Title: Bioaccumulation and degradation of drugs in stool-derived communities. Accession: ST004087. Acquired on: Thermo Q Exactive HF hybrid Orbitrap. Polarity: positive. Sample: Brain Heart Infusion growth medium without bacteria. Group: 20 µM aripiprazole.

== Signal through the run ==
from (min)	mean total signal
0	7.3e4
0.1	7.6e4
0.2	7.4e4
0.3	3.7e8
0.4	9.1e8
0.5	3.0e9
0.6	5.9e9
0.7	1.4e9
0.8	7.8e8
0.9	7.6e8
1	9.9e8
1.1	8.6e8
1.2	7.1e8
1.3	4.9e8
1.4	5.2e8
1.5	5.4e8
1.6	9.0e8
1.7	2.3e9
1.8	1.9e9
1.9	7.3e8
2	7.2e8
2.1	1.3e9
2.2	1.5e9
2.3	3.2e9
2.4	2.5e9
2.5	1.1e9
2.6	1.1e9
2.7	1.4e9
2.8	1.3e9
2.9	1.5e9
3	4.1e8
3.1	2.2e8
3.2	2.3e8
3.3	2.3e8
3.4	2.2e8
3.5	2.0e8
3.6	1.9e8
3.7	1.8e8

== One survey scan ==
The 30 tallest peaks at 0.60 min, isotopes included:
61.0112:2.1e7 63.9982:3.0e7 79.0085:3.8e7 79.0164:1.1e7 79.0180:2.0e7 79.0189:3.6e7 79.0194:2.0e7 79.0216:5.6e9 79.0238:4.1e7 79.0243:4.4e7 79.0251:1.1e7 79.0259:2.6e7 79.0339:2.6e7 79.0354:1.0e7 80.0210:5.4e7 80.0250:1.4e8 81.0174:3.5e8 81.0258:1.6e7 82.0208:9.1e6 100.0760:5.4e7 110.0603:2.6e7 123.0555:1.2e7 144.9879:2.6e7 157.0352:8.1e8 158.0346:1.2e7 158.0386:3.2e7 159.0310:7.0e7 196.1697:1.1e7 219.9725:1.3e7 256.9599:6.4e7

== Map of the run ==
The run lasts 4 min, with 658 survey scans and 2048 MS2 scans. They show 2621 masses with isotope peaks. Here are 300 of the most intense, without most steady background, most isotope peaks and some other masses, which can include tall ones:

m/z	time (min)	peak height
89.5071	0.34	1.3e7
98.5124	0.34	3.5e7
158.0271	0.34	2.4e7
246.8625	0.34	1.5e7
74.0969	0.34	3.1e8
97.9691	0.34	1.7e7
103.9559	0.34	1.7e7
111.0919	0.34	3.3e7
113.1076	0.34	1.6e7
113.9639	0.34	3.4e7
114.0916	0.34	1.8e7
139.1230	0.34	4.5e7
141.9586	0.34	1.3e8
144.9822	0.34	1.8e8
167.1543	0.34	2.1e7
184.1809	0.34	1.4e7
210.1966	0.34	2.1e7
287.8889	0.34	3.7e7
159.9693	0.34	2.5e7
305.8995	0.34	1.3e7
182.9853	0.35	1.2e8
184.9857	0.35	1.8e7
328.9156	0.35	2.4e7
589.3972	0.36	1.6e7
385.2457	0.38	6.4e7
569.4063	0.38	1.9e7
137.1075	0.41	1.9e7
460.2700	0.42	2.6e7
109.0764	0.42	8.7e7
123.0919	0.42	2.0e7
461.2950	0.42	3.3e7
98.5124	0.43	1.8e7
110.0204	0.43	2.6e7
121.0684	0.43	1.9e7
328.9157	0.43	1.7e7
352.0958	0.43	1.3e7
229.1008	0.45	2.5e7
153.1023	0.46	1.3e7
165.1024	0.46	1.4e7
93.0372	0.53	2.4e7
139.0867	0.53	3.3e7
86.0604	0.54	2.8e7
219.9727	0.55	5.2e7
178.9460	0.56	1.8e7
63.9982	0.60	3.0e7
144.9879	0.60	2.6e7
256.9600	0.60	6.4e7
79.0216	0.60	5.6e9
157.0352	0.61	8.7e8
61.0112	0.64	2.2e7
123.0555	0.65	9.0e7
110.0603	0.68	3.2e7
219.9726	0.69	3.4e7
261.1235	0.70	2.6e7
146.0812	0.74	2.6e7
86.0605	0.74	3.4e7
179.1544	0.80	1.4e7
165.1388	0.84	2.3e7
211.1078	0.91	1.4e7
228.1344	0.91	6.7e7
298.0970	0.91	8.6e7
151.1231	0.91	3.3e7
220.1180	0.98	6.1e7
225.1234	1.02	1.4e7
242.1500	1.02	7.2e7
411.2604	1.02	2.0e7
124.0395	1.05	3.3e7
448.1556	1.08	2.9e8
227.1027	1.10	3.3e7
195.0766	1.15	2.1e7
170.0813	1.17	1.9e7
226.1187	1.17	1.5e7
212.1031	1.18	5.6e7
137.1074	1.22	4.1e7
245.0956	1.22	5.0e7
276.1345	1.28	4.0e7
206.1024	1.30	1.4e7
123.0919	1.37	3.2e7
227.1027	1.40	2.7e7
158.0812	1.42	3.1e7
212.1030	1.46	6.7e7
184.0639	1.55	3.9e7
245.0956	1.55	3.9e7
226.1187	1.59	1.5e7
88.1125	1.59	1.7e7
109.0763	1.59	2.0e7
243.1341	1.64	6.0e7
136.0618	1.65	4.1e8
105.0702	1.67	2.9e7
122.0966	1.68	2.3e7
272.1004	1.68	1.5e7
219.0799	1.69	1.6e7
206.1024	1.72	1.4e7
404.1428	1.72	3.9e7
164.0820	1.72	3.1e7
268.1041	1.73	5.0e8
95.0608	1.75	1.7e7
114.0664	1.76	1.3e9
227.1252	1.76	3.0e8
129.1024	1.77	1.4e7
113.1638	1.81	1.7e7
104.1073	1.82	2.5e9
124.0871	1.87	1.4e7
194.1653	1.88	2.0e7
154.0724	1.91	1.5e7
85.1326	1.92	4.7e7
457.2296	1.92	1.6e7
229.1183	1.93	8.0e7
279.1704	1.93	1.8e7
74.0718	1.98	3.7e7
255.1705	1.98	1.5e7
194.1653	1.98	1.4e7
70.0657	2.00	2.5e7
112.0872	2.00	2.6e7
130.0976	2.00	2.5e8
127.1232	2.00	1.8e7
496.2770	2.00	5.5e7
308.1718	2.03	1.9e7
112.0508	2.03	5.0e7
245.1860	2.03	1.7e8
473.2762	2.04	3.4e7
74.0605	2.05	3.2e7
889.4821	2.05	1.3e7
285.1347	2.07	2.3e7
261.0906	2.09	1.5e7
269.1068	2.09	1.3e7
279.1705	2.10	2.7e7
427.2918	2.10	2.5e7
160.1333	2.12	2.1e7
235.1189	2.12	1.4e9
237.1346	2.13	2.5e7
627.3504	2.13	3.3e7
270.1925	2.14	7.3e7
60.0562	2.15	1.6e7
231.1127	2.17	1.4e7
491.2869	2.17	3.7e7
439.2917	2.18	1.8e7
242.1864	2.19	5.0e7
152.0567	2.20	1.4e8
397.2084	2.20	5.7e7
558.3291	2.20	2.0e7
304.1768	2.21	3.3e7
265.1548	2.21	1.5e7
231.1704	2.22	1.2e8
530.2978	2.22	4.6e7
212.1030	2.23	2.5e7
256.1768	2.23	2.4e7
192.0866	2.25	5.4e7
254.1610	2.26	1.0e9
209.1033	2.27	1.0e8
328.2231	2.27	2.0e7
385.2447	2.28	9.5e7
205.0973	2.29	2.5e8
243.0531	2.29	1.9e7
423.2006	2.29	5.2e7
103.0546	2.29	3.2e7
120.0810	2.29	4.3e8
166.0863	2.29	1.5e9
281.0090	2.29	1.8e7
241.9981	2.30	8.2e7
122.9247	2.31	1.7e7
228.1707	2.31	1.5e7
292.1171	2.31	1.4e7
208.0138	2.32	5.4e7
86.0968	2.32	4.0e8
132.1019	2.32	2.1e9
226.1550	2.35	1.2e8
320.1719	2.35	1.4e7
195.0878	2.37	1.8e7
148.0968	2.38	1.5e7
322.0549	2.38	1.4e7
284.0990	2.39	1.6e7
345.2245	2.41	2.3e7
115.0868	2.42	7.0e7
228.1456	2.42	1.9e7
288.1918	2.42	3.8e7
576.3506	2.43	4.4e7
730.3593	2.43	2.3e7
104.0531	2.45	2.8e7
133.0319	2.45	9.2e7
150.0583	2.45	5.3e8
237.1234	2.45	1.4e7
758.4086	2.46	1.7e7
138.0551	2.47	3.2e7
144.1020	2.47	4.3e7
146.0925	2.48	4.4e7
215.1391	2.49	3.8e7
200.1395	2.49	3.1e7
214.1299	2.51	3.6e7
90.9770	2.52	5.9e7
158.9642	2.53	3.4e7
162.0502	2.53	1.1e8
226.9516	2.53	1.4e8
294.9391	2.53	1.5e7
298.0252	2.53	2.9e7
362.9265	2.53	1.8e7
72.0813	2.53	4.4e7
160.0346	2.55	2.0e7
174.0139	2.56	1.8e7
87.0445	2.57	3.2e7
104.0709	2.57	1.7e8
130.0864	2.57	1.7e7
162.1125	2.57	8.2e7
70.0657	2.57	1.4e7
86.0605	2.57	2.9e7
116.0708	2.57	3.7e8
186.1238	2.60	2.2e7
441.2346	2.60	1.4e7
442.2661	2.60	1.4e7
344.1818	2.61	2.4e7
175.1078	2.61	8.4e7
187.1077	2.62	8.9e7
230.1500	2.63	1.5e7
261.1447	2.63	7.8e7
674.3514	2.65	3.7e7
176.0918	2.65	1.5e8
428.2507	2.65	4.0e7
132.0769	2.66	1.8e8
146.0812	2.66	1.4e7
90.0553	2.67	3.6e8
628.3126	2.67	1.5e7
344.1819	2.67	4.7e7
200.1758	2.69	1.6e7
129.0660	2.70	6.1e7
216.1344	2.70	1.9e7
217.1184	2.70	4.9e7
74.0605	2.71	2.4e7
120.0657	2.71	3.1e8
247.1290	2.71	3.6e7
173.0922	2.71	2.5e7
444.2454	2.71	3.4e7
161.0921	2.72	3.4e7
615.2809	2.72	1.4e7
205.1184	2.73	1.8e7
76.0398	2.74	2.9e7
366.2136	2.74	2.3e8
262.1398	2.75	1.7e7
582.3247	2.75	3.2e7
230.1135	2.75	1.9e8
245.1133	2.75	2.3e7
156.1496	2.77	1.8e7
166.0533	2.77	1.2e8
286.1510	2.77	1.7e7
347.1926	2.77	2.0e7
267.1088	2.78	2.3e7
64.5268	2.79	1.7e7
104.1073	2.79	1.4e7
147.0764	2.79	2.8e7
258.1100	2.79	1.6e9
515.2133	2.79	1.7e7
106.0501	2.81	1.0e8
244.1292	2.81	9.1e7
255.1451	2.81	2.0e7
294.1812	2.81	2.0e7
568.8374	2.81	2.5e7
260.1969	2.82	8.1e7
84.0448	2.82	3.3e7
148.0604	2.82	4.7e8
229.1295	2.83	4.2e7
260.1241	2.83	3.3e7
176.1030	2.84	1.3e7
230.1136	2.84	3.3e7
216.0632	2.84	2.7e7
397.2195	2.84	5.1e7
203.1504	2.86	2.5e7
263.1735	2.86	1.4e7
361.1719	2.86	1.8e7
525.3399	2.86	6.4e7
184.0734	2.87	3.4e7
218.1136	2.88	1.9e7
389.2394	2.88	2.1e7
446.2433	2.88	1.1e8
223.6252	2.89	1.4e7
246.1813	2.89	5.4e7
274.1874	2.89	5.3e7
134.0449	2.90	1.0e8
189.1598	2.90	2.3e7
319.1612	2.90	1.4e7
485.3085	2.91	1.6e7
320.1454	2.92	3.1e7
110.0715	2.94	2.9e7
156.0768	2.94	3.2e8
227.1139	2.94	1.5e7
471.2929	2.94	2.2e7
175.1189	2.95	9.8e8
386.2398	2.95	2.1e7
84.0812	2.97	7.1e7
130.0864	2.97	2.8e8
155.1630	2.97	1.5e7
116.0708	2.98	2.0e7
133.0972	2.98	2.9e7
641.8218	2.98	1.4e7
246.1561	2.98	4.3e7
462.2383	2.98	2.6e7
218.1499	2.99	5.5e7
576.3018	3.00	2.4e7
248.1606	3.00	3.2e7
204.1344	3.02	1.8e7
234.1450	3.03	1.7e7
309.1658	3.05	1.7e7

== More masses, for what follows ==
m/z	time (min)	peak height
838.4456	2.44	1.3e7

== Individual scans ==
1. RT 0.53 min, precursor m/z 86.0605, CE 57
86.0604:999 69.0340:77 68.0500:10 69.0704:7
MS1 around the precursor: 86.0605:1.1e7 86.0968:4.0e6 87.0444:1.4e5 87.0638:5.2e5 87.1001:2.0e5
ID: Tentatively 2-Pyrrolidinone, OC1=NCCC1 or a related isomer (C4H7NO, [M+H]+). Estimated probability 0.66.
Fragment ions: 68.0500 = C4H6N+ (H2O lost); 69.0340 = C4H5O+ (NH3 lost); 86.0604 = C4H8NO+ (precursor)
Structure candidates, most likely first: 2-Pyrrolidinone, OC1=NCCC1 as [M+H]+, p=0.44; gamma-Aminobutyric acid, NCCCC(=O)O as [M+H-H2O]+, p=0.05; none of these, p=0.51

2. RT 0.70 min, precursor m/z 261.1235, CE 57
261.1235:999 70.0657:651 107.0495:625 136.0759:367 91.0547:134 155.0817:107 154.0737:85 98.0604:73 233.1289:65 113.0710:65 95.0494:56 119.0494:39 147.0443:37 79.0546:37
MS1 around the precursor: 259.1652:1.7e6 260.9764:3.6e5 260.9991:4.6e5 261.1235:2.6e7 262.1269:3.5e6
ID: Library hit: cyclo(tyrosyl-prolyl); C14H16N2O3; [M+H]+; O=C1C(Cc2ccc(O)cc2)N=C(O)C2CCCN12.
Fragment ions: 70.0657 = C4H8N+ pyrrolinium (proline/pyrrolidine immonium); 79.0546 = C6H7+ (C8H10N2O3 lost); 91.0547 = C7H7+ benzyl/tropylium; 95.0494 = C6H7O+ from *c1ccc(O)cc1; 98.0604 = C5H8NO+ (C9H9NO2 lost); 107.0495 = C7H7O+ hydroxybenzyl; 113.0710 = C5H9N2O+ (C9H8O2 lost); 119.0494 = C8H7O+ (C6H10N2O2 lost); 136.0759 = C8H10NO+ tyrosine immonium; 147.0443 = C9H7O2+ (C5H10N2O lost); 154.0737 = C7H10N2O2+•; 155.0817 = C7H11N2O2+ from *C1N=C(O)C2CCCN2C1=O; 233.1289 = C13H17N2O2+ (CO lost); 261.1235 = C14H17N2O3+ (precursor)

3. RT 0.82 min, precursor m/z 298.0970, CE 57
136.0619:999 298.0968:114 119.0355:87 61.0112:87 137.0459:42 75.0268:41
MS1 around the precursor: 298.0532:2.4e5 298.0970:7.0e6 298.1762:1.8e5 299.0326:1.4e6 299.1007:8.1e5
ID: [M+H]+ of 5'-methylthioadenosine (C11H15N5O3S); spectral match. CSCC1OC(n2cnc3c(N)ncnc32)C(O)C1O.
Fragment ions: 61.0112 = C2H5S+; 75.0268 = C3H7S+; 119.0355 = C5H3N4+ (C6H13NO3S lost); 136.0619 = C5H6N5+ protonated adenine; 137.0459 = C5H5N4O+ (C6H11NO2S lost); 298.0968 = C11H16N5O3S+ (precursor)

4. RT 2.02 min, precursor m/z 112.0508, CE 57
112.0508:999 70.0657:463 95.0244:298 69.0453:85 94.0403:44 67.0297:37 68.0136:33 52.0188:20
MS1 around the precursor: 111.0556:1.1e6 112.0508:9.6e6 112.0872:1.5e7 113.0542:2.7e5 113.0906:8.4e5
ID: [M+H]+ of C4H5N3O, probably Cytosine, N=c1ccnc(O)[nH]1. The spectrum may be mixed.

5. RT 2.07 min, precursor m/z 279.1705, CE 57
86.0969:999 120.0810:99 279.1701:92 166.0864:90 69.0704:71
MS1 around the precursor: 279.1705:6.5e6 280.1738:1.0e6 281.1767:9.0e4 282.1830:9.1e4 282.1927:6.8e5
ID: Tentatively H-Leu-Phe-OH, CC(C)CC(N)C(=O)NC(Cc1ccccc1)C(=O)O or a related isomer (C15H22N2O3, [M+H]+). Estimated probability 0.52. Class: Carboxylic acids and derivatives.
Fragment ions: 69.0704 = C5H9+; 86.0969 = C5H12N+ (C10H11NO3 lost); 120.0810 = C8H10N+ (C7H13NO3 lost); 166.0864 = C9H12NO2+ (C6H11NO lost); 279.1701 = C15H23N2O3+ (precursor)

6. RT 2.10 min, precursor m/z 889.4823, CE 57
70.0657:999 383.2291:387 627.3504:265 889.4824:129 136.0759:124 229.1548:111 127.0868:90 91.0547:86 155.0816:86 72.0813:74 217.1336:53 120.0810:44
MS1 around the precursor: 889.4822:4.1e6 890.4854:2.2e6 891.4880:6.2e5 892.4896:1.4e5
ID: Tentatively CCC(C)C(NC(=O)C1CCCN1C(=O)CNC(=O)C1CCCN1C(=O)C(Cc1ccccc1)NC(=O)C1CCCN1C(=O)C(Cc1ccc(O)cc1)NC(=O)C(N)C(C)C)C(=O)O or a related isomer (C46H64N8O10, [M+H]+). Estimated probability 0.52. Class: Carboxylic acids and derivatives.
Fragment ions: 70.0657 = C4H8N+; 72.0813 = C4H10N+; 91.0547 = C7H7+; 120.0810 = C8H10N+; 127.0868 = C6H11N2O+; 136.0759 = C8H10NO+; 155.0816 = C7H11N2O2+; 217.1336 = C13H17N2O+; 229.1548 = C11H21N2O3+; 889.4824 = C46H65N8O10+ (precursor)
Structure candidates for C46H64N8O10 [M+H]+, most likely first: CCC(C)C(NC(=O)C1CCCN1C(=O)CNC(=O)C1CCCN1C(=O)C(Cc1ccccc1)NC(=O)C1CCCN1C(=O)C(Cc1ccc(O)cc1)NC(=O)C(N)C(C)C)C(=O)O, p=0.23; CCC(C)C(NC(=O)C1CCCN1C(=O)CNC(=O)C1CCCN1C(=O)C(Cc1ccccc1)NC(=O)C1CCCN1C(=O)C(NC(=O)C(N)Cc1ccc(O)cc1)C(C)C)C(=O)O (in silico), p=0.03; none of these, p=0.74

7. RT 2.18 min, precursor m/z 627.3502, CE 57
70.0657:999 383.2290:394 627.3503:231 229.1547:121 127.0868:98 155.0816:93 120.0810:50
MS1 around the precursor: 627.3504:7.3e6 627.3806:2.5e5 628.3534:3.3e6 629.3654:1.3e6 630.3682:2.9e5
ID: [M+H]+ of C32H46N6O7; probably Isoleucine, L-prolyl-phenylalanyl-prolylglycyl-prolyl-, CCC(C)C(NC(=O)C1CCCN1C(=O)CNC(=O)C1CCCN1C(=O)C(Cc1ccccc1)NC(=O)C1CCCN1)C(=O)O or a near isomer. Estimated probability 0.73. Class: Polypeptides.
Fragment ions: 70.0657 = C4H8N+; 120.0810 = C8H10N+; 127.0868 = C6H11N2O+; 155.0816 = C7H11N2O2+; 229.1547 = C11H21N2O3+; 383.2290 = C18H31N4O5+; 627.3503 = C32H47N6O7+ (precursor)

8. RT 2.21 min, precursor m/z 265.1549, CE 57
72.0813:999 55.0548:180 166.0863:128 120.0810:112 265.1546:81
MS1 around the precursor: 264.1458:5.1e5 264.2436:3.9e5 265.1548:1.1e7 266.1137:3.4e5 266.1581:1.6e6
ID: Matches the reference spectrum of Valylphenylalanine. Formula C14H20N2O3, ion [M+H]+, structure CC(C)C(N)C(=O)NC(Cc1ccccc1)C(=O)O.
Fragment ions: 55.0548 = C4H7+; 72.0813 = C4H10N+ valine immonium; 120.0810 = C8H10N+ phenylalanine immonium; 166.0863 = C9H12NO2+ from *NC(Cc1ccccc1)C(=O)O; 265.1546 = C14H21N2O3+ (precursor)

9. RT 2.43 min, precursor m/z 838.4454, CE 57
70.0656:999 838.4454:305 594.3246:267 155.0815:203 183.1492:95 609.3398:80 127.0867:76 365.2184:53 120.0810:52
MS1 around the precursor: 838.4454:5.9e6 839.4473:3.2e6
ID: Tentatively CCC(C)C(NC(=O)C1CCCN1C(=O)CNC(=O)C1CCCN1C(=O)C(Cc1ccccc1)NC(=O)C1CCCN1)C(=O)N1CCCC1C(=O)NC(CC(N)=O)C(=O)O or a related isomer (C41H59N9O10, [M+H]+). Estimated probability 0.50.
Fragment ions: 70.0656 = C4H8N+; 120.0810 = C8H10N+; 127.0867 = C6H11N2O+; 155.0815 = C7H11N2O2+; 183.1492 = C10H19N2O+; 838.4454 = C41H60N9O10+ (precursor)
Structure candidates for C41H59N9O10 [M+H]+, most likely first: CCC(C)C(NC(=O)C1CCCN1C(=O)CNC(=O)C1CCCN1C(=O)C(Cc1ccccc1)NC(=O)C1CCCN1)C(=O)N1CCCC1C(=O)NC(CC(N)=O)C(=O)O, p=0.42; CC(C)CC(NC(=O)C1CCCN1C(=O)CNC(=O)C1CCCN1C(=O)C(Cc1ccccc1)NC(=O)C1CCCN1)C(=O)N1CCCC1C(=O)NC(CC(N)=O)C(=O)O (in silico), p=0.03; none of these, p=0.55

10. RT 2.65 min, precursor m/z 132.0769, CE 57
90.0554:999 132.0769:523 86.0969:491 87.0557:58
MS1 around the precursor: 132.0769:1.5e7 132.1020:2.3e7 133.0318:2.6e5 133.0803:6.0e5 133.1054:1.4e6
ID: [M+H]+ of C4H9N3O2, probably Creatine, CN(CC(=O)O)C(=N)N. Estimated probability 0.88. Class: Carboxylic acids and derivatives. The spectrum may be mixed.
Fragment ions: 87.0557 = C3H7N2O+ (CH3NO lost); 90.0554 = C3H8NO2+ (CH2N2 lost); 132.0769 = C4H10N3O2+ (precursor)
Structure candidates for C4H9N3O2 [M+H]+, most likely first: Creatine, CN(CC(=O)O)C(=N)N, p=0.88; none of these, p=0.12

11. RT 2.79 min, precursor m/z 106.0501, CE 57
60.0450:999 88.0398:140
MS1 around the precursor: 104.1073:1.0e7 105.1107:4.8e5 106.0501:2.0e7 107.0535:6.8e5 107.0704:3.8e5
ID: Best structure, with high confidence: SERINE, NC(CO)C(=O)O (C3H7NO3, [M+H]+). Estimated probability 0.92. Class: Carboxylic acids and derivatives.
Fragment ions: 60.0450 = C2H6NO+ (CH2O2 lost); 88.0398 = C3H6NO2+ (H2O lost)
Structure candidates for C3H7NO3 [M+H]+, most likely first: SERINE, NC(CO)C(=O)O, p=0.92; none of these, p=0.08

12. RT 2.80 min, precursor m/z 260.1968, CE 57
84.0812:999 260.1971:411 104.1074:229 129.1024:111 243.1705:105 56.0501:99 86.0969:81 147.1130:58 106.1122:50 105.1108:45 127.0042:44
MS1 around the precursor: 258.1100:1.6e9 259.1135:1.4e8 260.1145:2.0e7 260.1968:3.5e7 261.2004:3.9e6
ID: Tentative: H-Lys-Leu-OH (C12H25N3O3, [M+H]+), CC(C)CC(NC(=O)C(N)CCCCN)C(=O)O, or a close isomer.
Fragment ions: 56.0501 = C3H6N+; 84.0812 = C5H10N+ (C7H16N2O3 lost); 86.0969 = C5H12N+ (C7H14N2O3 lost); 129.1024 = C6H13N2O+ (C6H13NO2 lost); 147.1130 = C6H15N2O2+ (C6H11NO lost); 243.1705 = C12H23N2O3+ (NH3 lost); 260.1971 = C12H26N3O3+ (precursor)

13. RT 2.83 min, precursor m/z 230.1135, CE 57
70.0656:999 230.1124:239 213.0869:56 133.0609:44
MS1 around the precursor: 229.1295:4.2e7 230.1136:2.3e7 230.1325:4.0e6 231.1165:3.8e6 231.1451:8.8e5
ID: Tentatively prolylasparagine, NC(=O)CC(NC(=O)C1CCCN1)C(=O)O or a related isomer (C9H15N3O4, [M+H]+). Estimated probability 0.69. Class: Peptidomimetics.
Fragment ions: 70.0656 = C4H8N+ (C5H8N2O4 lost); 133.0609 = C4H9N2O3+ (C5H7NO lost); 213.0869 = C9H13N2O4+ (NH3 lost); 230.1124 = C9H16N3O4+ (precursor)

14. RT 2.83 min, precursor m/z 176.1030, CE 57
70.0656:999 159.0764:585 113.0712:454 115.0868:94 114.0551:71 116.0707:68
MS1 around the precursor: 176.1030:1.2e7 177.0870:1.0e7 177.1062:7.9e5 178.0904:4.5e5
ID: C6H13N3O3, seen as [M+H]+. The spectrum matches Citrulline, NC(=O)NCCCC(N)C(=O)O (MSI level 2). Compound class: Organic acids and derivatives / Carboxylic acids and derivatives.
Fragment ions: 70.0656 = C4H8N+ (C2H6N2O3 lost); 113.0712 = C5H9N2O+ (CH5NO2 lost); 114.0551 = C5H8NO2+ (CH6N2O lost); 115.0868 = C5H11N2O+ (CH3NO2 lost); 116.0707 = C5H10NO2+ from *CCCC(N)C(=O)O; 159.0764 = C6H11N2O3+ (NH3 lost)

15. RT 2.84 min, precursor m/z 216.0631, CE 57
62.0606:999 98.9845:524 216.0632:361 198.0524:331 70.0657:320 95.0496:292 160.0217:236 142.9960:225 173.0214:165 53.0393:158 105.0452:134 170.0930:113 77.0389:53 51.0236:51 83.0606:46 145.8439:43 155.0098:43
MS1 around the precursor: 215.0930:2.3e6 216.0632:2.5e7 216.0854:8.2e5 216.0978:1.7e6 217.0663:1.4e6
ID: [M+H]+ of C5H14NO6P, probably glycerol-3-phosphoethanolamine, NCCOP(=O)(O)OCC(O)CO. Estimated probability 0.87.
Fragment ions: 51.0236 = C4H3+; 53.0393 = C4H5+; 62.0606 = C2H8NO+ (C3H7O5P lost); 70.0657 = C4H8N+; 98.9845 = H4O4P+ (C5H11NO2 lost); 173.0214 = C3H10O6P+ (C2H5N lost); 198.0524 = C5H13NO5P+ (H2O lost); 216.0632 = C5H15NO6P+ (precursor)
Structure candidates for C5H14NO6P [M+H]+, most likely first: glycerol-3-phosphoethanolamine, NCCOP(=O)(O)OCC(O)CO, p=0.87; none of these, p=0.13

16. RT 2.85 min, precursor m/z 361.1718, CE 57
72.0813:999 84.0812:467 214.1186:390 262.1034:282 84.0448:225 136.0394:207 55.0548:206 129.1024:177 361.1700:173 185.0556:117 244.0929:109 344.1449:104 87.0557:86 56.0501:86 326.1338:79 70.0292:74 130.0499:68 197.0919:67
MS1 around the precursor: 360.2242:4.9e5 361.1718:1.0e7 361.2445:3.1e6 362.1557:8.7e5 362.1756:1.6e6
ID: Tentatively Val-Asn-Glu, CC(C)C(N)C(=O)NC(CC(N)=O)C(=O)NC(CCC(=O)O)C(=O)O or a related isomer (C14H24N4O7, [M+H]+). Estimated probability 0.59.
Fragment ions: 55.0548 = C4H7+; 56.0501 = C3H6N+; 70.0292 = C3H4NO+; 72.0813 = C4H10N+; 84.0448 = C4H6NO+; 84.0812 = C5H10N+; 87.0557 = C3H7N2O+; 129.1024 = C6H13N2O+; 130.0499 = C5H8NO3+; 136.0394 = C7H6NO2+; 185.0556 = C7H9N2O4+ (C7H16N2O3 lost); 197.0919 = C9H13N2O3+ (C5H12N2O4 lost); 214.1186 = C9H16N3O3+ (C5H9NO4 lost); 244.0929 = C9H14N3O5+ (C5H11NO2 lost); 262.1034 = C9H16N3O6+ (C5H9NO lost); 361.1700 = C14H25N4O7+ (precursor)

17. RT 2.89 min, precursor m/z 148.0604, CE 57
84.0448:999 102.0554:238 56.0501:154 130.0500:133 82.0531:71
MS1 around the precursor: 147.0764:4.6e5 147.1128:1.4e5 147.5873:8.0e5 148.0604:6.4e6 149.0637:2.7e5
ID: [M+H]+ of glutamic acid (C5H9NO4); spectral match. C(=O)(O)CCC(N)C(=O)O. Compound class: Organic acids and derivatives > Carboxylic acids and derivatives.
Fragment ions: 56.0501 = C3H6N+ (C2H4O4 lost); 84.0448 = C4H6NO+ (CH2O2 + H2O lost); 102.0554 = C4H8NO2+ (CH2O2 lost); 130.0500 = C5H8NO3+ (H2O lost)

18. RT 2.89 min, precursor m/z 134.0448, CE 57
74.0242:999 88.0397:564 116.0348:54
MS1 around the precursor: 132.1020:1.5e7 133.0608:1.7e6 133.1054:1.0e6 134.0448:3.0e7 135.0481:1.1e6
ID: Best structure, with high confidence: Aspartic acid, NC(CC(=O)O)C(=O)O (C4H7NO4, [M+H]+). Estimated probability 0.97. Class: Carboxylic acids and derivatives.
Fragment ions: 74.0242 = C2H4NO2+ (C2H4O2 lost); 88.0397 = C3H6NO2+ (CH2O2 lost); 116.0348 = C4H6NO3+ (H2O lost)
Structure candidates for C4H7NO4 [M+H]+, most likely first: Aspartic acid, NC(CC(=O)O)C(=O)O, p=0.97; none of these, p=0.03

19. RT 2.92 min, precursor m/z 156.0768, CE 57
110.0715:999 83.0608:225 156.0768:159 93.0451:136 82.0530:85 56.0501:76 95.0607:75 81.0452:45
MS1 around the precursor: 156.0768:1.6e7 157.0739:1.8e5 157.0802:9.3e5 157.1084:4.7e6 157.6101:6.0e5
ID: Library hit: histidine; C6H9N3O2; [M+H]+; NC(Cc1cnc[nH]1)C(=O)O. Regioisomers cannot be ruled out by MS2.
Fragment ions: 56.0501 = C3H6N+ (C3H4N2O2 lost); 81.0452 = C4H5N2+ from *Cc1cnc[nH]1; 83.0608 = C4H7N2+ from *Cc1cnc[nH]1; 93.0451 = C5H5N2+ (CH5NO2 lost); 95.0607 = C5H7N2+ (CH3NO2 lost); 110.0715 = C5H8N3+ histidine immonium; 156.0768 = C6H10N3O2+ (precursor)

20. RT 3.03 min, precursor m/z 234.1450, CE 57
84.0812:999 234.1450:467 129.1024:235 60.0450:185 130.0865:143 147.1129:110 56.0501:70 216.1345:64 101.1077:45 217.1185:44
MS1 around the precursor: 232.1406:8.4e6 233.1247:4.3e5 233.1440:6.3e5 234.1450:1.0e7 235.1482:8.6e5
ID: [M+H]+ of C9H19N3O4; probably Seryl-lysine, NCCCCC(NC(=O)C(N)CO)C(=O)O or a near isomer. Estimated probability 0.78. Class: Carboxylic acids and derivatives.
Fragment ions: 56.0501 = C3H6N+ (C6H14N2O4 lost); 60.0450 = C2H6NO+ (C7H14N2O3 lost); 84.0812 = C5H10N+ (C4H10N2O4 lost); 101.1077 = C5H13N2+ (C4H7NO4 lost); 129.1024 = C6H13N2O+ (C3H7NO3 lost); 130.0865 = C6H12NO2+ (C3H8N2O2 lost); 147.1129 = C6H15N2O2+ (C3H5NO2 lost); 216.1345 = C9H18N3O3+ (H2O lost); 217.1185 = C9H17N2O4+ (NH3 lost); 234.1450 = C9H20N3O4+ (precursor)

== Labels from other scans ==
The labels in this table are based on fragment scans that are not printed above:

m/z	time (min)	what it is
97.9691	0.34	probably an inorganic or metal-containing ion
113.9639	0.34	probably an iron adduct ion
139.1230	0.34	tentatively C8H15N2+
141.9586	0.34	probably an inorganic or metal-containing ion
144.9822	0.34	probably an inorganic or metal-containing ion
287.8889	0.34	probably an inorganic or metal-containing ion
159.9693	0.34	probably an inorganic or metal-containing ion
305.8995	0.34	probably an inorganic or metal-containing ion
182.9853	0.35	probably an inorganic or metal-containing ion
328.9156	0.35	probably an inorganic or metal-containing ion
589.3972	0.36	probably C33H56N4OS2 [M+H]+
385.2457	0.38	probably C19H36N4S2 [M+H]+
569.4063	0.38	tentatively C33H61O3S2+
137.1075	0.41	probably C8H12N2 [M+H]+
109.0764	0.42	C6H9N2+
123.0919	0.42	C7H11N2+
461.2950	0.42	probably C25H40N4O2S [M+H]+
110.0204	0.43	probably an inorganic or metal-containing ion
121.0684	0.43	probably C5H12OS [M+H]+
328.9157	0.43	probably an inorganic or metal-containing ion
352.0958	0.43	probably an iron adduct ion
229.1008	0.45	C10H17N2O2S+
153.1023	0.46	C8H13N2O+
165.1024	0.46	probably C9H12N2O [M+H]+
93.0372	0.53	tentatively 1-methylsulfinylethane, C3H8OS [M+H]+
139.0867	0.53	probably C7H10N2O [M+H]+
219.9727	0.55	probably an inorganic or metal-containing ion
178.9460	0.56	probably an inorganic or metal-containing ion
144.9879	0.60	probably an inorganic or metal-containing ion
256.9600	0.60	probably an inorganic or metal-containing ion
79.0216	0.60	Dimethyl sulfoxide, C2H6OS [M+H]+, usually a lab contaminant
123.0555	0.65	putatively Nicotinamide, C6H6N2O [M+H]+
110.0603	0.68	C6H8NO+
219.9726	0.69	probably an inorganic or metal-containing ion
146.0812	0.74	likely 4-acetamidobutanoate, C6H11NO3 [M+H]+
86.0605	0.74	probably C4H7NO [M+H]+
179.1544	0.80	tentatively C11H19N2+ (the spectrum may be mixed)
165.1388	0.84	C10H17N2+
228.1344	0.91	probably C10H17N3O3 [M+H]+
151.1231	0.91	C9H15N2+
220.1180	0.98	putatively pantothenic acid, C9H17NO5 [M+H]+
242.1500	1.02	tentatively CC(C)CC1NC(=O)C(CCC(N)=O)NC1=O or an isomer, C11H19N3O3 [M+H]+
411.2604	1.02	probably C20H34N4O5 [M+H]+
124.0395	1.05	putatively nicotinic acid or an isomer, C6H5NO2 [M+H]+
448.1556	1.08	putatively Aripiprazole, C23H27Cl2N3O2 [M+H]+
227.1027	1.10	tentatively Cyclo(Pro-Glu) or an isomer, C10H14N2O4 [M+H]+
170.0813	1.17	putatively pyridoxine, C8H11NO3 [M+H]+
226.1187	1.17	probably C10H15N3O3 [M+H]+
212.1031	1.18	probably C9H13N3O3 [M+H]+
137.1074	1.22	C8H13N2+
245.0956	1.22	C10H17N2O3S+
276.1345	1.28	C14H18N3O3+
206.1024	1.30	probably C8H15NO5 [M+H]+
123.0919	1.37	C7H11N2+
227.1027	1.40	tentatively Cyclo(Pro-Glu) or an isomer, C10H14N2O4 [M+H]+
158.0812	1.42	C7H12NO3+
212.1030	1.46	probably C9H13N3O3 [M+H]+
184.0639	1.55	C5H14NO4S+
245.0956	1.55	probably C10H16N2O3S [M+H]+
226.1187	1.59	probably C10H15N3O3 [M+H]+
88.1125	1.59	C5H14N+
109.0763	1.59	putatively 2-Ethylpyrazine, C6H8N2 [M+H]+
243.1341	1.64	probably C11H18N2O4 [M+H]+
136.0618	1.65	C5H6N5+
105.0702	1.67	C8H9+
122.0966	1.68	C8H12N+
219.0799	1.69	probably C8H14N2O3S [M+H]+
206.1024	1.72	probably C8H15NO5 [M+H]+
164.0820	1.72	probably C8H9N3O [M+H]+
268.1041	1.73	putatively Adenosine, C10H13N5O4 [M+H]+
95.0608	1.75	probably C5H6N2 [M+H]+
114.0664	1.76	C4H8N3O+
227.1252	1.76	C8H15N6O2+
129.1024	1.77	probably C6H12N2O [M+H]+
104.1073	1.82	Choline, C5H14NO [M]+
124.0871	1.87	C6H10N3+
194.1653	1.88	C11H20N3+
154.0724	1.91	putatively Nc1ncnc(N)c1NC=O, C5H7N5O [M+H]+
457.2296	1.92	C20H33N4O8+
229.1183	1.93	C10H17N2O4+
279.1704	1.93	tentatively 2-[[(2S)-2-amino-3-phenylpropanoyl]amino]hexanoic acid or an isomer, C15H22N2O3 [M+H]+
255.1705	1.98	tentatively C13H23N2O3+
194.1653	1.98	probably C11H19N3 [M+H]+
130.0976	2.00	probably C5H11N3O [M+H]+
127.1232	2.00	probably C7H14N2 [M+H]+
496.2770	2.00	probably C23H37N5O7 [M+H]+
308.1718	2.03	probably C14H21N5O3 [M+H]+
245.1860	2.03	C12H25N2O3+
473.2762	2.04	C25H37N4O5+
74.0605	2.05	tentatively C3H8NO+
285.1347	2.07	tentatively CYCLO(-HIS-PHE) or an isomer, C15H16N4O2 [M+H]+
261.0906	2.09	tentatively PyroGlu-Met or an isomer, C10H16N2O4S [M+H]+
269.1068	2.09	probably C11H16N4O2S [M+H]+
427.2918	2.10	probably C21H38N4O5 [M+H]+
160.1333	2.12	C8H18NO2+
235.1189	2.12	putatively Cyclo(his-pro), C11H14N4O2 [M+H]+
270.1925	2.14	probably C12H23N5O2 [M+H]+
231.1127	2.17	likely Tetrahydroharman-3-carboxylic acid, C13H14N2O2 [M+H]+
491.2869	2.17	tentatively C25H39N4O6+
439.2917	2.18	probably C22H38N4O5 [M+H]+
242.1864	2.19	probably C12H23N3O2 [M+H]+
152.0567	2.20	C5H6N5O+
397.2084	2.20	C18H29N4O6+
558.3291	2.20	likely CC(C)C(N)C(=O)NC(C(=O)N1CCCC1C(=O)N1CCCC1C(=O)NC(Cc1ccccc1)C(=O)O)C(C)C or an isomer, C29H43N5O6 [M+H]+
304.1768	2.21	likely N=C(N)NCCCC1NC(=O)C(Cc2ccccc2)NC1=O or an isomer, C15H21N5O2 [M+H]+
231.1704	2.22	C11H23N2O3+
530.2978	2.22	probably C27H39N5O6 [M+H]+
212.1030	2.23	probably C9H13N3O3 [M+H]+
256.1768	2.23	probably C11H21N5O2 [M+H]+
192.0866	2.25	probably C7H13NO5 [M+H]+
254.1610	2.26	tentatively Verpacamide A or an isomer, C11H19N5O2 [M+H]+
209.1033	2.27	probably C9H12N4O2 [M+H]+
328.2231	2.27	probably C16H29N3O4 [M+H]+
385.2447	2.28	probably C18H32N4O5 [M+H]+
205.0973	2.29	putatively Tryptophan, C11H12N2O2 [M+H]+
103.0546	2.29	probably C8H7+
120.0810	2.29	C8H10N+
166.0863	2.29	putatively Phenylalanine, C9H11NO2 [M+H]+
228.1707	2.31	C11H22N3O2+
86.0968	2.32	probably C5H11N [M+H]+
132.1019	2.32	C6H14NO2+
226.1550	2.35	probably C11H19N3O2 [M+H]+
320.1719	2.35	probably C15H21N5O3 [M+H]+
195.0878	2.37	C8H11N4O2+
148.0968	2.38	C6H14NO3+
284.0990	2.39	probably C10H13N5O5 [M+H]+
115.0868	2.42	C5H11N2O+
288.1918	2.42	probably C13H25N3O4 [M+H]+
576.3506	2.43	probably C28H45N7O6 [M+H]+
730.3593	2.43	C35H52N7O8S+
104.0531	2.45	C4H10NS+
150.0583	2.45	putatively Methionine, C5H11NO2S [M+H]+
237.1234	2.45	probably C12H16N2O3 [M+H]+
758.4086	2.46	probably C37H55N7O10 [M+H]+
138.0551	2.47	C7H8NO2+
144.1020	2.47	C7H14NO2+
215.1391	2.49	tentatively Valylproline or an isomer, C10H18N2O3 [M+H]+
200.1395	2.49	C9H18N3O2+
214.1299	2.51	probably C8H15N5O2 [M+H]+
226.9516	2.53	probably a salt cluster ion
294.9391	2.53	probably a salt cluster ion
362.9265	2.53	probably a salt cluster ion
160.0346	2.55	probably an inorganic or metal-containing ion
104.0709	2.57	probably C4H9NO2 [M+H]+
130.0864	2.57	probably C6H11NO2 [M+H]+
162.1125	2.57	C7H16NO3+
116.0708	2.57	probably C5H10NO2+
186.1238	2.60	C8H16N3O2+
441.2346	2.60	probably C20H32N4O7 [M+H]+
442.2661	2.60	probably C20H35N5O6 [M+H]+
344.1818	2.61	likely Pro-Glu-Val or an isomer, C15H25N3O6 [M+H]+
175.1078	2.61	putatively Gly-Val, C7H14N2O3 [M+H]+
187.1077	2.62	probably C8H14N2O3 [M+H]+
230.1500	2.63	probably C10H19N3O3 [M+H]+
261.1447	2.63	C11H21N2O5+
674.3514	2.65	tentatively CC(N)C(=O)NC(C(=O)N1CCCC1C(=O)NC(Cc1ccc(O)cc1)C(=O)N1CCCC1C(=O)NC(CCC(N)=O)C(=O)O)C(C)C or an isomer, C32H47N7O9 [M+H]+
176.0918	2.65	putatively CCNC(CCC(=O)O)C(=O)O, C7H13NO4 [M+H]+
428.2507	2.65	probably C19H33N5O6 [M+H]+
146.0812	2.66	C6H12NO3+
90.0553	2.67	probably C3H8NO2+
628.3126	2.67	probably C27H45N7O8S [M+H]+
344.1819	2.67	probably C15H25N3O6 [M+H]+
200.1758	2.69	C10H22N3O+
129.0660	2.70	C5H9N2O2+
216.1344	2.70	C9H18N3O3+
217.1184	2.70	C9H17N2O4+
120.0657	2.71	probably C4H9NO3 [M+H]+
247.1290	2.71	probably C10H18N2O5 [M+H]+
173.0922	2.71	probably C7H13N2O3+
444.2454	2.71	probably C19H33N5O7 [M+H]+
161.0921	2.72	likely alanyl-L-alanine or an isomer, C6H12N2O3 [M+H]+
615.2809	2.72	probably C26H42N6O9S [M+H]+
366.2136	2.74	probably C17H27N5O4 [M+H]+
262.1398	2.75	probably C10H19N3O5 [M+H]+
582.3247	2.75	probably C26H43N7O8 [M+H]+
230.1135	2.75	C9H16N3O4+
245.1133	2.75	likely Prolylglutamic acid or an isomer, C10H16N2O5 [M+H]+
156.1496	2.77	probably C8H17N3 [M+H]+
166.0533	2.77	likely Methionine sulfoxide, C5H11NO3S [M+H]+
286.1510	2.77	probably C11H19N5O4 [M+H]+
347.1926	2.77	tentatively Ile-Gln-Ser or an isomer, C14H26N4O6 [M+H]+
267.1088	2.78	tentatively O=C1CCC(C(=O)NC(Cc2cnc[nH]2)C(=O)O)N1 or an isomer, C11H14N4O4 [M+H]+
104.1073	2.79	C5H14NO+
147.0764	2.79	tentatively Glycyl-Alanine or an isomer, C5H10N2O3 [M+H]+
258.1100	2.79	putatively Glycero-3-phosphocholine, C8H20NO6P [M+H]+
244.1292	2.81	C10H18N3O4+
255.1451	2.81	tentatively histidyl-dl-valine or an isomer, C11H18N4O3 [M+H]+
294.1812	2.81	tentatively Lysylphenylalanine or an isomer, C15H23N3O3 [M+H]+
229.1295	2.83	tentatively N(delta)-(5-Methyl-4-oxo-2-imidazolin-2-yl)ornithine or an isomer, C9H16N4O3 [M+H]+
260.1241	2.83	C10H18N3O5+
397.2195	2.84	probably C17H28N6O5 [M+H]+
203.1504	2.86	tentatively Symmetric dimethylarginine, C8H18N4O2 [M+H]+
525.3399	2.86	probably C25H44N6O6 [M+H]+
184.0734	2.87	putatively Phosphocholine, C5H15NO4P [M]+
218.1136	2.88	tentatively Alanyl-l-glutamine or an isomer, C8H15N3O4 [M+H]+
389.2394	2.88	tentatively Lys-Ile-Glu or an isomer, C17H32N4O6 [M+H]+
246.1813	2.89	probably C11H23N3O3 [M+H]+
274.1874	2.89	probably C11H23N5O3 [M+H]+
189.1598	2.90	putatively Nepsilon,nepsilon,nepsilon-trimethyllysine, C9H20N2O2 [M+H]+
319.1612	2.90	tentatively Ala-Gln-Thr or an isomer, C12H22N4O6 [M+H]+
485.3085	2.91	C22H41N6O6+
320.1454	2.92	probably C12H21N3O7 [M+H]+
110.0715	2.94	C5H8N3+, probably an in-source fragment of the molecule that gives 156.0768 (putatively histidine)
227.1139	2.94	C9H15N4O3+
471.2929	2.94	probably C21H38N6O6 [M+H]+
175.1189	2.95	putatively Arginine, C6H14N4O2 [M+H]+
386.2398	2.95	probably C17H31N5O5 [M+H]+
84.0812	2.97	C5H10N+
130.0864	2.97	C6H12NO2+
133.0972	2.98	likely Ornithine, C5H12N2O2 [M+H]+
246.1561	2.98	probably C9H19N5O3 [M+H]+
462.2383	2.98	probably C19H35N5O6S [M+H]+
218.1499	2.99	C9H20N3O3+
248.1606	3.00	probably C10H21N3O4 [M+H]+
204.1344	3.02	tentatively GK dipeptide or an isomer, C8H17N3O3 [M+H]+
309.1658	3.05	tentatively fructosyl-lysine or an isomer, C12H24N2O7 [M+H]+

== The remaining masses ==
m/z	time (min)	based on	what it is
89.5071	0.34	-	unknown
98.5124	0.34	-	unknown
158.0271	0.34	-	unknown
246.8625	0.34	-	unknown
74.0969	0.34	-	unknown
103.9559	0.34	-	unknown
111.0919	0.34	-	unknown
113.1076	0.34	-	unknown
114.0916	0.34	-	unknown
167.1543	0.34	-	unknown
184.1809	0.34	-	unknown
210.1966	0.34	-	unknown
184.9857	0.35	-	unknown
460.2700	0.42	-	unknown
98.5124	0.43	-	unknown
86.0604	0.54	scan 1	tentatively 2-Pyrrolidinone or an isomer, C4H7NO [M+H]+
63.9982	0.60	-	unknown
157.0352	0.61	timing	probably [2M+H]+ of the molecule that gives 79.0216 (Dimethyl sulfoxide), usually a lab contaminant
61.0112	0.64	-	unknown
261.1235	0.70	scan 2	putatively cyclo(tyrosyl-prolyl), C14H16N2O3 [M+H]+
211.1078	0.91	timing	probably [M+H-NH3]+ of the molecule that gives 228.1344 (C10H17N3O3)
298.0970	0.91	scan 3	putatively 5'-methylthioadenosine, C11H15N5O3S [M+H]+
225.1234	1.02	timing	probably [M+H-NH3]+ of the molecule that gives 242.1500 (tentatively CC(C)CC1NC(=O)C(CCC(N)=O)NC1=O or an isomer)
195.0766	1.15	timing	probably [M+H-NH3]+ of the molecule that gives 212.1031 (C9H13N3O3)
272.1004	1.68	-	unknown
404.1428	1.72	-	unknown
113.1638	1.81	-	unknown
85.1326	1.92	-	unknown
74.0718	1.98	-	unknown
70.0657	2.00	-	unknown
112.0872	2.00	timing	probably [M+H-H2O]+ of the molecule that gives 130.0976 (C5H11N3O)
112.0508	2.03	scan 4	likely Cytosine, C4H5N3O [M+H]+ (the spectrum may be mixed)
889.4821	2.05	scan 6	tentatively CCC(C)C(NC(=O)C1CCCN1C(=O)CNC(=O)C1CCCN1C(=O)C(Cc1ccccc1)NC(=O)C1CCCN1C(=O)C(Cc1ccc(O)cc1)NC(=O)C(N)C(C)C)C(=O)O or an isomer, C46H64N8O10 [M+H]+
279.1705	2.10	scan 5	tentatively H-Leu-Phe-OH or an isomer, C15H22N2O3 [M+H]+
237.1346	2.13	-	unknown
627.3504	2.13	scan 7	likely Isoleucine, L-prolyl-phenylalanyl-prolylglycyl-prolyl- or an isomer, C32H46N6O7 [M+H]+
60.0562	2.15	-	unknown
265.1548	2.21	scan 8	putatively Valylphenylalanine, C14H20N2O3 [M+H]+
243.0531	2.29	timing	probably [M+K]+ of the molecule that gives 205.0973 (putatively Tryptophan)
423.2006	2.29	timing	probably [M+K]+ of the molecule that gives 385.2447 (C18H32N4O5)
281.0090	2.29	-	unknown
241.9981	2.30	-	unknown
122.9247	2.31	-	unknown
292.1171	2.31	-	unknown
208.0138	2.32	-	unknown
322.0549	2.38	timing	probably [M+K]+ of the molecule that gives 284.0990 (C10H13N5O5)
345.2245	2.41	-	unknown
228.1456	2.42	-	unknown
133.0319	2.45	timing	probably [M+H-NH3]+ of the molecule that gives 150.0583 (putatively Methionine)
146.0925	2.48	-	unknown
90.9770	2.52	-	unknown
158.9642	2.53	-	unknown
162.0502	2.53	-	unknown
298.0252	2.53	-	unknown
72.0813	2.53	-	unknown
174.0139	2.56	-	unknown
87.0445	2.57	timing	probably [M+H-NH3]+ of the molecule that gives 104.0709 (C4H9NO2)
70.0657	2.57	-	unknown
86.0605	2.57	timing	probably [M+H-H2O]+ of the molecule that gives 104.0709 (C4H9NO2)
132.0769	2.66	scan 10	likely Creatine, C4H9N3O2 [M+H]+ (the spectrum may be mixed)
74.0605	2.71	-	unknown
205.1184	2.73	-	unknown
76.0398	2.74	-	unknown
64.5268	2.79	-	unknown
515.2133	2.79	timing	probably [2M+H]+ of the molecule that gives 258.1100 (putatively Glycero-3-phosphocholine)
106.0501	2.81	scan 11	SERINE, C3H7NO3 [M+H]+
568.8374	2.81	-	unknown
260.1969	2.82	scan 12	tentatively H-Lys-Leu-OH or an isomer, C12H25N3O3 [M+H]+
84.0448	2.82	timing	probably an in-source fragment of the molecule that gives 148.0604 (putatively glutamic acid)
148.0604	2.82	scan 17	putatively glutamic acid, C5H9NO4 [M+H]+
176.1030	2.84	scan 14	putatively Citrulline, C6H13N3O3 [M+H]+
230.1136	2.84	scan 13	tentatively prolylasparagine or an isomer, C9H15N3O4 [M+H]+
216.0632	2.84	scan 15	likely glycerol-3-phosphoethanolamine, C5H14NO6P [M+H]+
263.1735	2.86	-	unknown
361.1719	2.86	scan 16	tentatively Val-Asn-Glu or an isomer, C14H24N4O7 [M+H]+
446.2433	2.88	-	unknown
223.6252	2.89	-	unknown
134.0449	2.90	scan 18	Aspartic acid, C4H7NO4 [M+H]+
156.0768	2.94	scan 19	putatively histidine, C6H9N3O2 [M+H]+
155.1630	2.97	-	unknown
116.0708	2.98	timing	probably [M+H-NH3]+ of the molecule that gives 133.0972 (likely Ornithine)
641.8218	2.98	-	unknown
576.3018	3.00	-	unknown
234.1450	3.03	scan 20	likely Seryl-lysine or an isomer, C9H19N3O4 [M+H]+
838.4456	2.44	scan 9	tentatively CCC(C)C(NC(=O)C1CCCN1C(=O)CNC(=O)C1CCCN1C(=O)C(Cc1ccccc1)NC(=O)C1CCCN1)C(=O)N1CCCC1C(=O)NC(CC(N)=O)C(=O)O or an isomer, C41H59N9O10 [M+H]+

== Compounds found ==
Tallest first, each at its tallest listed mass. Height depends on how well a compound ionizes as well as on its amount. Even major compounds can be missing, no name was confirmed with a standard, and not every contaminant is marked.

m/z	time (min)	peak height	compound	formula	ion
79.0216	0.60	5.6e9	Dimethyl sulfoxide, usually a lab contaminant	C2H6OS	[M+H]+
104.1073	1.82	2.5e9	Choline	C5H14NO	[M]+
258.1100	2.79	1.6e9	putatively Glycero-3-phosphocholine	C8H20NO6P	[M+H]+
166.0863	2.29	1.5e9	putatively Phenylalanine	C9H11NO2	[M+H]+
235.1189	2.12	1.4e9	putatively Cyclo(his-pro)	C11H14N4O2	[M+H]+
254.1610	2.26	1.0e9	tentatively Verpacamide A or an isomer	C11H19N5O2	[M+H]+
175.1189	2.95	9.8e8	putatively Arginine	C6H14N4O2	[M+H]+
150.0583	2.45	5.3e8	putatively Methionine	C5H11NO2S	[M+H]+
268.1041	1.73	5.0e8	putatively Adenosine	C10H13N5O4	[M+H]+
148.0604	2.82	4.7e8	putatively glutamic acid	C5H9NO4	[M+H]+
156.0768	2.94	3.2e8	putatively histidine	C6H9N3O2	[M+H]+
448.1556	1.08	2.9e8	putatively Aripiprazole	C23H27Cl2N3O2	[M+H]+
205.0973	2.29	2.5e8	putatively Tryptophan	C11H12N2O2	[M+H]+
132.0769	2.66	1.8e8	likely Creatine (the spectrum may be mixed)	C4H9N3O2	[M+H]+
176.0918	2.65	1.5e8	putatively CCNC(CCC(=O)O)C(=O)O	C7H13NO4	[M+H]+
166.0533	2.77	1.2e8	likely Methionine sulfoxide	C5H11NO3S	[M+H]+
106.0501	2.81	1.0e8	SERINE	C3H7NO3	[M+H]+
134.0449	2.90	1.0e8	Aspartic acid	C4H7NO4	[M+H]+
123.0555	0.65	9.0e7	putatively Nicotinamide	C6H6N2O	[M+H]+
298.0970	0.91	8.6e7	putatively 5'-methylthioadenosine	C11H15N5O3S	[M+H]+
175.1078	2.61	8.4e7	putatively Gly-Val	C7H14N2O3	[M+H]+
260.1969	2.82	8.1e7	tentatively H-Lys-Leu-OH or an isomer	C12H25N3O3	[M+H]+
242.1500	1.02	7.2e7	tentatively CC(C)CC1NC(=O)C(CCC(N)=O)NC1=O or an isomer	C11H19N3O3	[M+H]+
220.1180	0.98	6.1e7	putatively pantothenic acid	C9H17NO5	[M+H]+
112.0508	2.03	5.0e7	likely Cytosine (the spectrum may be mixed)	C4H5N3O	[M+H]+
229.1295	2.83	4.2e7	tentatively N(delta)-(5-Methyl-4-oxo-2-imidazolin-2-yl)ornithine or an isomer	C9H16N4O3	[M+H]+
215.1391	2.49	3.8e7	tentatively Valylproline or an isomer	C10H18N2O3	[M+H]+
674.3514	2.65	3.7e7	tentatively CC(N)C(=O)NC(C(=O)N1CCCC1C(=O)NC(Cc1ccc(O)cc1)C(=O)N1CCCC1C(=O)NC(CCC(N)=O)C(=O)O)C(C)C or an isomer	C32H47N7O9	[M+H]+
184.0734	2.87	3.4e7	putatively Phosphocholine	C5H15NO4P	[M]+
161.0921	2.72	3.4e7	likely alanyl-L-alanine or an isomer	C6H12N2O3	[M+H]+
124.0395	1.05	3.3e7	putatively nicotinic acid or an isomer	C6H5NO2	[M+H]+
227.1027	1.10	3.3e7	tentatively Cyclo(Pro-Glu) or an isomer	C10H14N2O4	[M+H]+
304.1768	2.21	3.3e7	likely N=C(N)NCCCC1NC(=O)C(Cc2ccccc2)NC1=O or an isomer	C15H21N5O2	[M+H]+
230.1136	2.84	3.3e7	tentatively prolylasparagine or an isomer	C9H15N3O4	[M+H]+
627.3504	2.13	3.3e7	likely Isoleucine, L-prolyl-phenylalanyl-prolylglycyl-prolyl- or an isomer	C32H46N6O7	[M+H]+
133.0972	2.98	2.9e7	likely Ornithine	C5H12N2O2	[M+H]+
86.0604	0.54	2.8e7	tentatively 2-Pyrrolidinone or an isomer	C4H7NO	[M+H]+
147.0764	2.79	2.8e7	tentatively Glycyl-Alanine or an isomer	C5H10N2O3	[M+H]+
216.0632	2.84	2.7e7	likely glycerol-3-phosphoethanolamine	C5H14NO6P	[M+H]+
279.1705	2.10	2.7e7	tentatively H-Leu-Phe-OH or an isomer	C15H22N2O3	[M+H]+
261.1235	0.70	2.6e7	putatively cyclo(tyrosyl-prolyl)	C14H16N2O3	[M+H]+
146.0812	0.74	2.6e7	likely 4-acetamidobutanoate	C6H11NO3	[M+H]+
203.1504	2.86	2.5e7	tentatively Symmetric dimethylarginine	C8H18N4O2	[M+H]+
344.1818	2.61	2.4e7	likely Pro-Glu-Val or an isomer	C15H25N3O6	[M+H]+
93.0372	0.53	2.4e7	tentatively 1-methylsulfinylethane	C3H8OS	[M+H]+
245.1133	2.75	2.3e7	likely Prolylglutamic acid or an isomer	C10H16N2O5	[M+H]+
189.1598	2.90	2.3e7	putatively Nepsilon,nepsilon,nepsilon-trimethyllysine	C9H20N2O2	[M+H]+
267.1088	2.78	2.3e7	tentatively O=C1CCC(C(=O)NC(Cc2cnc[nH]2)C(=O)O)N1 or an isomer	C11H14N4O4	[M+H]+
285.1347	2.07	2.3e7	tentatively CYCLO(-HIS-PHE) or an isomer	C15H16N4O2	[M+H]+
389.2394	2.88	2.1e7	tentatively Lys-Ile-Glu or an isomer	C17H32N4O6	[M+H]+
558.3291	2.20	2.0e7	likely CC(C)C(N)C(=O)NC(C(=O)N1CCCC1C(=O)N1CCCC1C(=O)NC(Cc1ccccc1)C(=O)O)C(C)C or an isomer	C29H43N5O6	[M+H]+
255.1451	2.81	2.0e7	tentatively histidyl-dl-valine or an isomer	C11H18N4O3	[M+H]+
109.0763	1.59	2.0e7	putatively 2-Ethylpyrazine	C6H8N2	[M+H]+
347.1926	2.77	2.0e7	tentatively Ile-Gln-Ser or an isomer	C14H26N4O6	[M+H]+
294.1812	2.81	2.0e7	tentatively Lysylphenylalanine or an isomer	C15H23N3O3	[M+H]+
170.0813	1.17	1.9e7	putatively pyridoxine	C8H11NO3	[M+H]+
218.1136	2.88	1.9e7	tentatively Alanyl-l-glutamine or an isomer	C8H15N3O4	[M+H]+
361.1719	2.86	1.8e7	tentatively Val-Asn-Glu or an isomer	C14H24N4O7	[M+H]+
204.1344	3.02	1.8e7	tentatively GK dipeptide or an isomer	C8H17N3O3	[M+H]+
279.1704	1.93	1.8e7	tentatively 2-[[(2S)-2-amino-3-phenylpropanoyl]amino]hexanoic acid or an isomer	C15H22N2O3	[M+H]+
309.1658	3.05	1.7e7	tentatively fructosyl-lysine or an isomer	C12H24N2O7	[M+H]+
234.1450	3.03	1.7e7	likely Seryl-lysine or an isomer	C9H19N3O4	[M+H]+
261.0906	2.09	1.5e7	tentatively PyroGlu-Met or an isomer	C10H16N2O4S	[M+H]+
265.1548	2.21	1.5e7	putatively Valylphenylalanine	C14H20N2O3	[M+H]+
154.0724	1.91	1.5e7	putatively Nc1ncnc(N)c1NC=O	C5H7N5O	[M+H]+
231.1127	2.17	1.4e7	likely Tetrahydroharman-3-carboxylic acid	C13H14N2O2	[M+H]+
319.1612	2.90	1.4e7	tentatively Ala-Gln-Thr or an isomer	C12H22N4O6	[M+H]+
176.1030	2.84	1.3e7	putatively Citrulline	C6H13N3O3	[M+H]+
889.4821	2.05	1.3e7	tentatively CCC(C)C(NC(=O)C1CCCN1C(=O)CNC(=O)C1CCCN1C(=O)C(Cc1ccccc1)NC(=O)C1CCCN1C(=O)C(Cc1ccc(O)cc1)NC(=O)C(N)C(C)C)C(=O)O or an isomer	C46H64N8O10	[M+H]+
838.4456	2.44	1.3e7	tentatively CCC(C)C(NC(=O)C1CCCN1C(=O)CNC(=O)C1CCCN1C(=O)C(Cc1ccccc1)NC(=O)C1CCCN1)C(=O)N1CCCC1C(=O)NC(CC(N)=O)C(=O)O or an isomer	C41H59N9O10	[M+H]+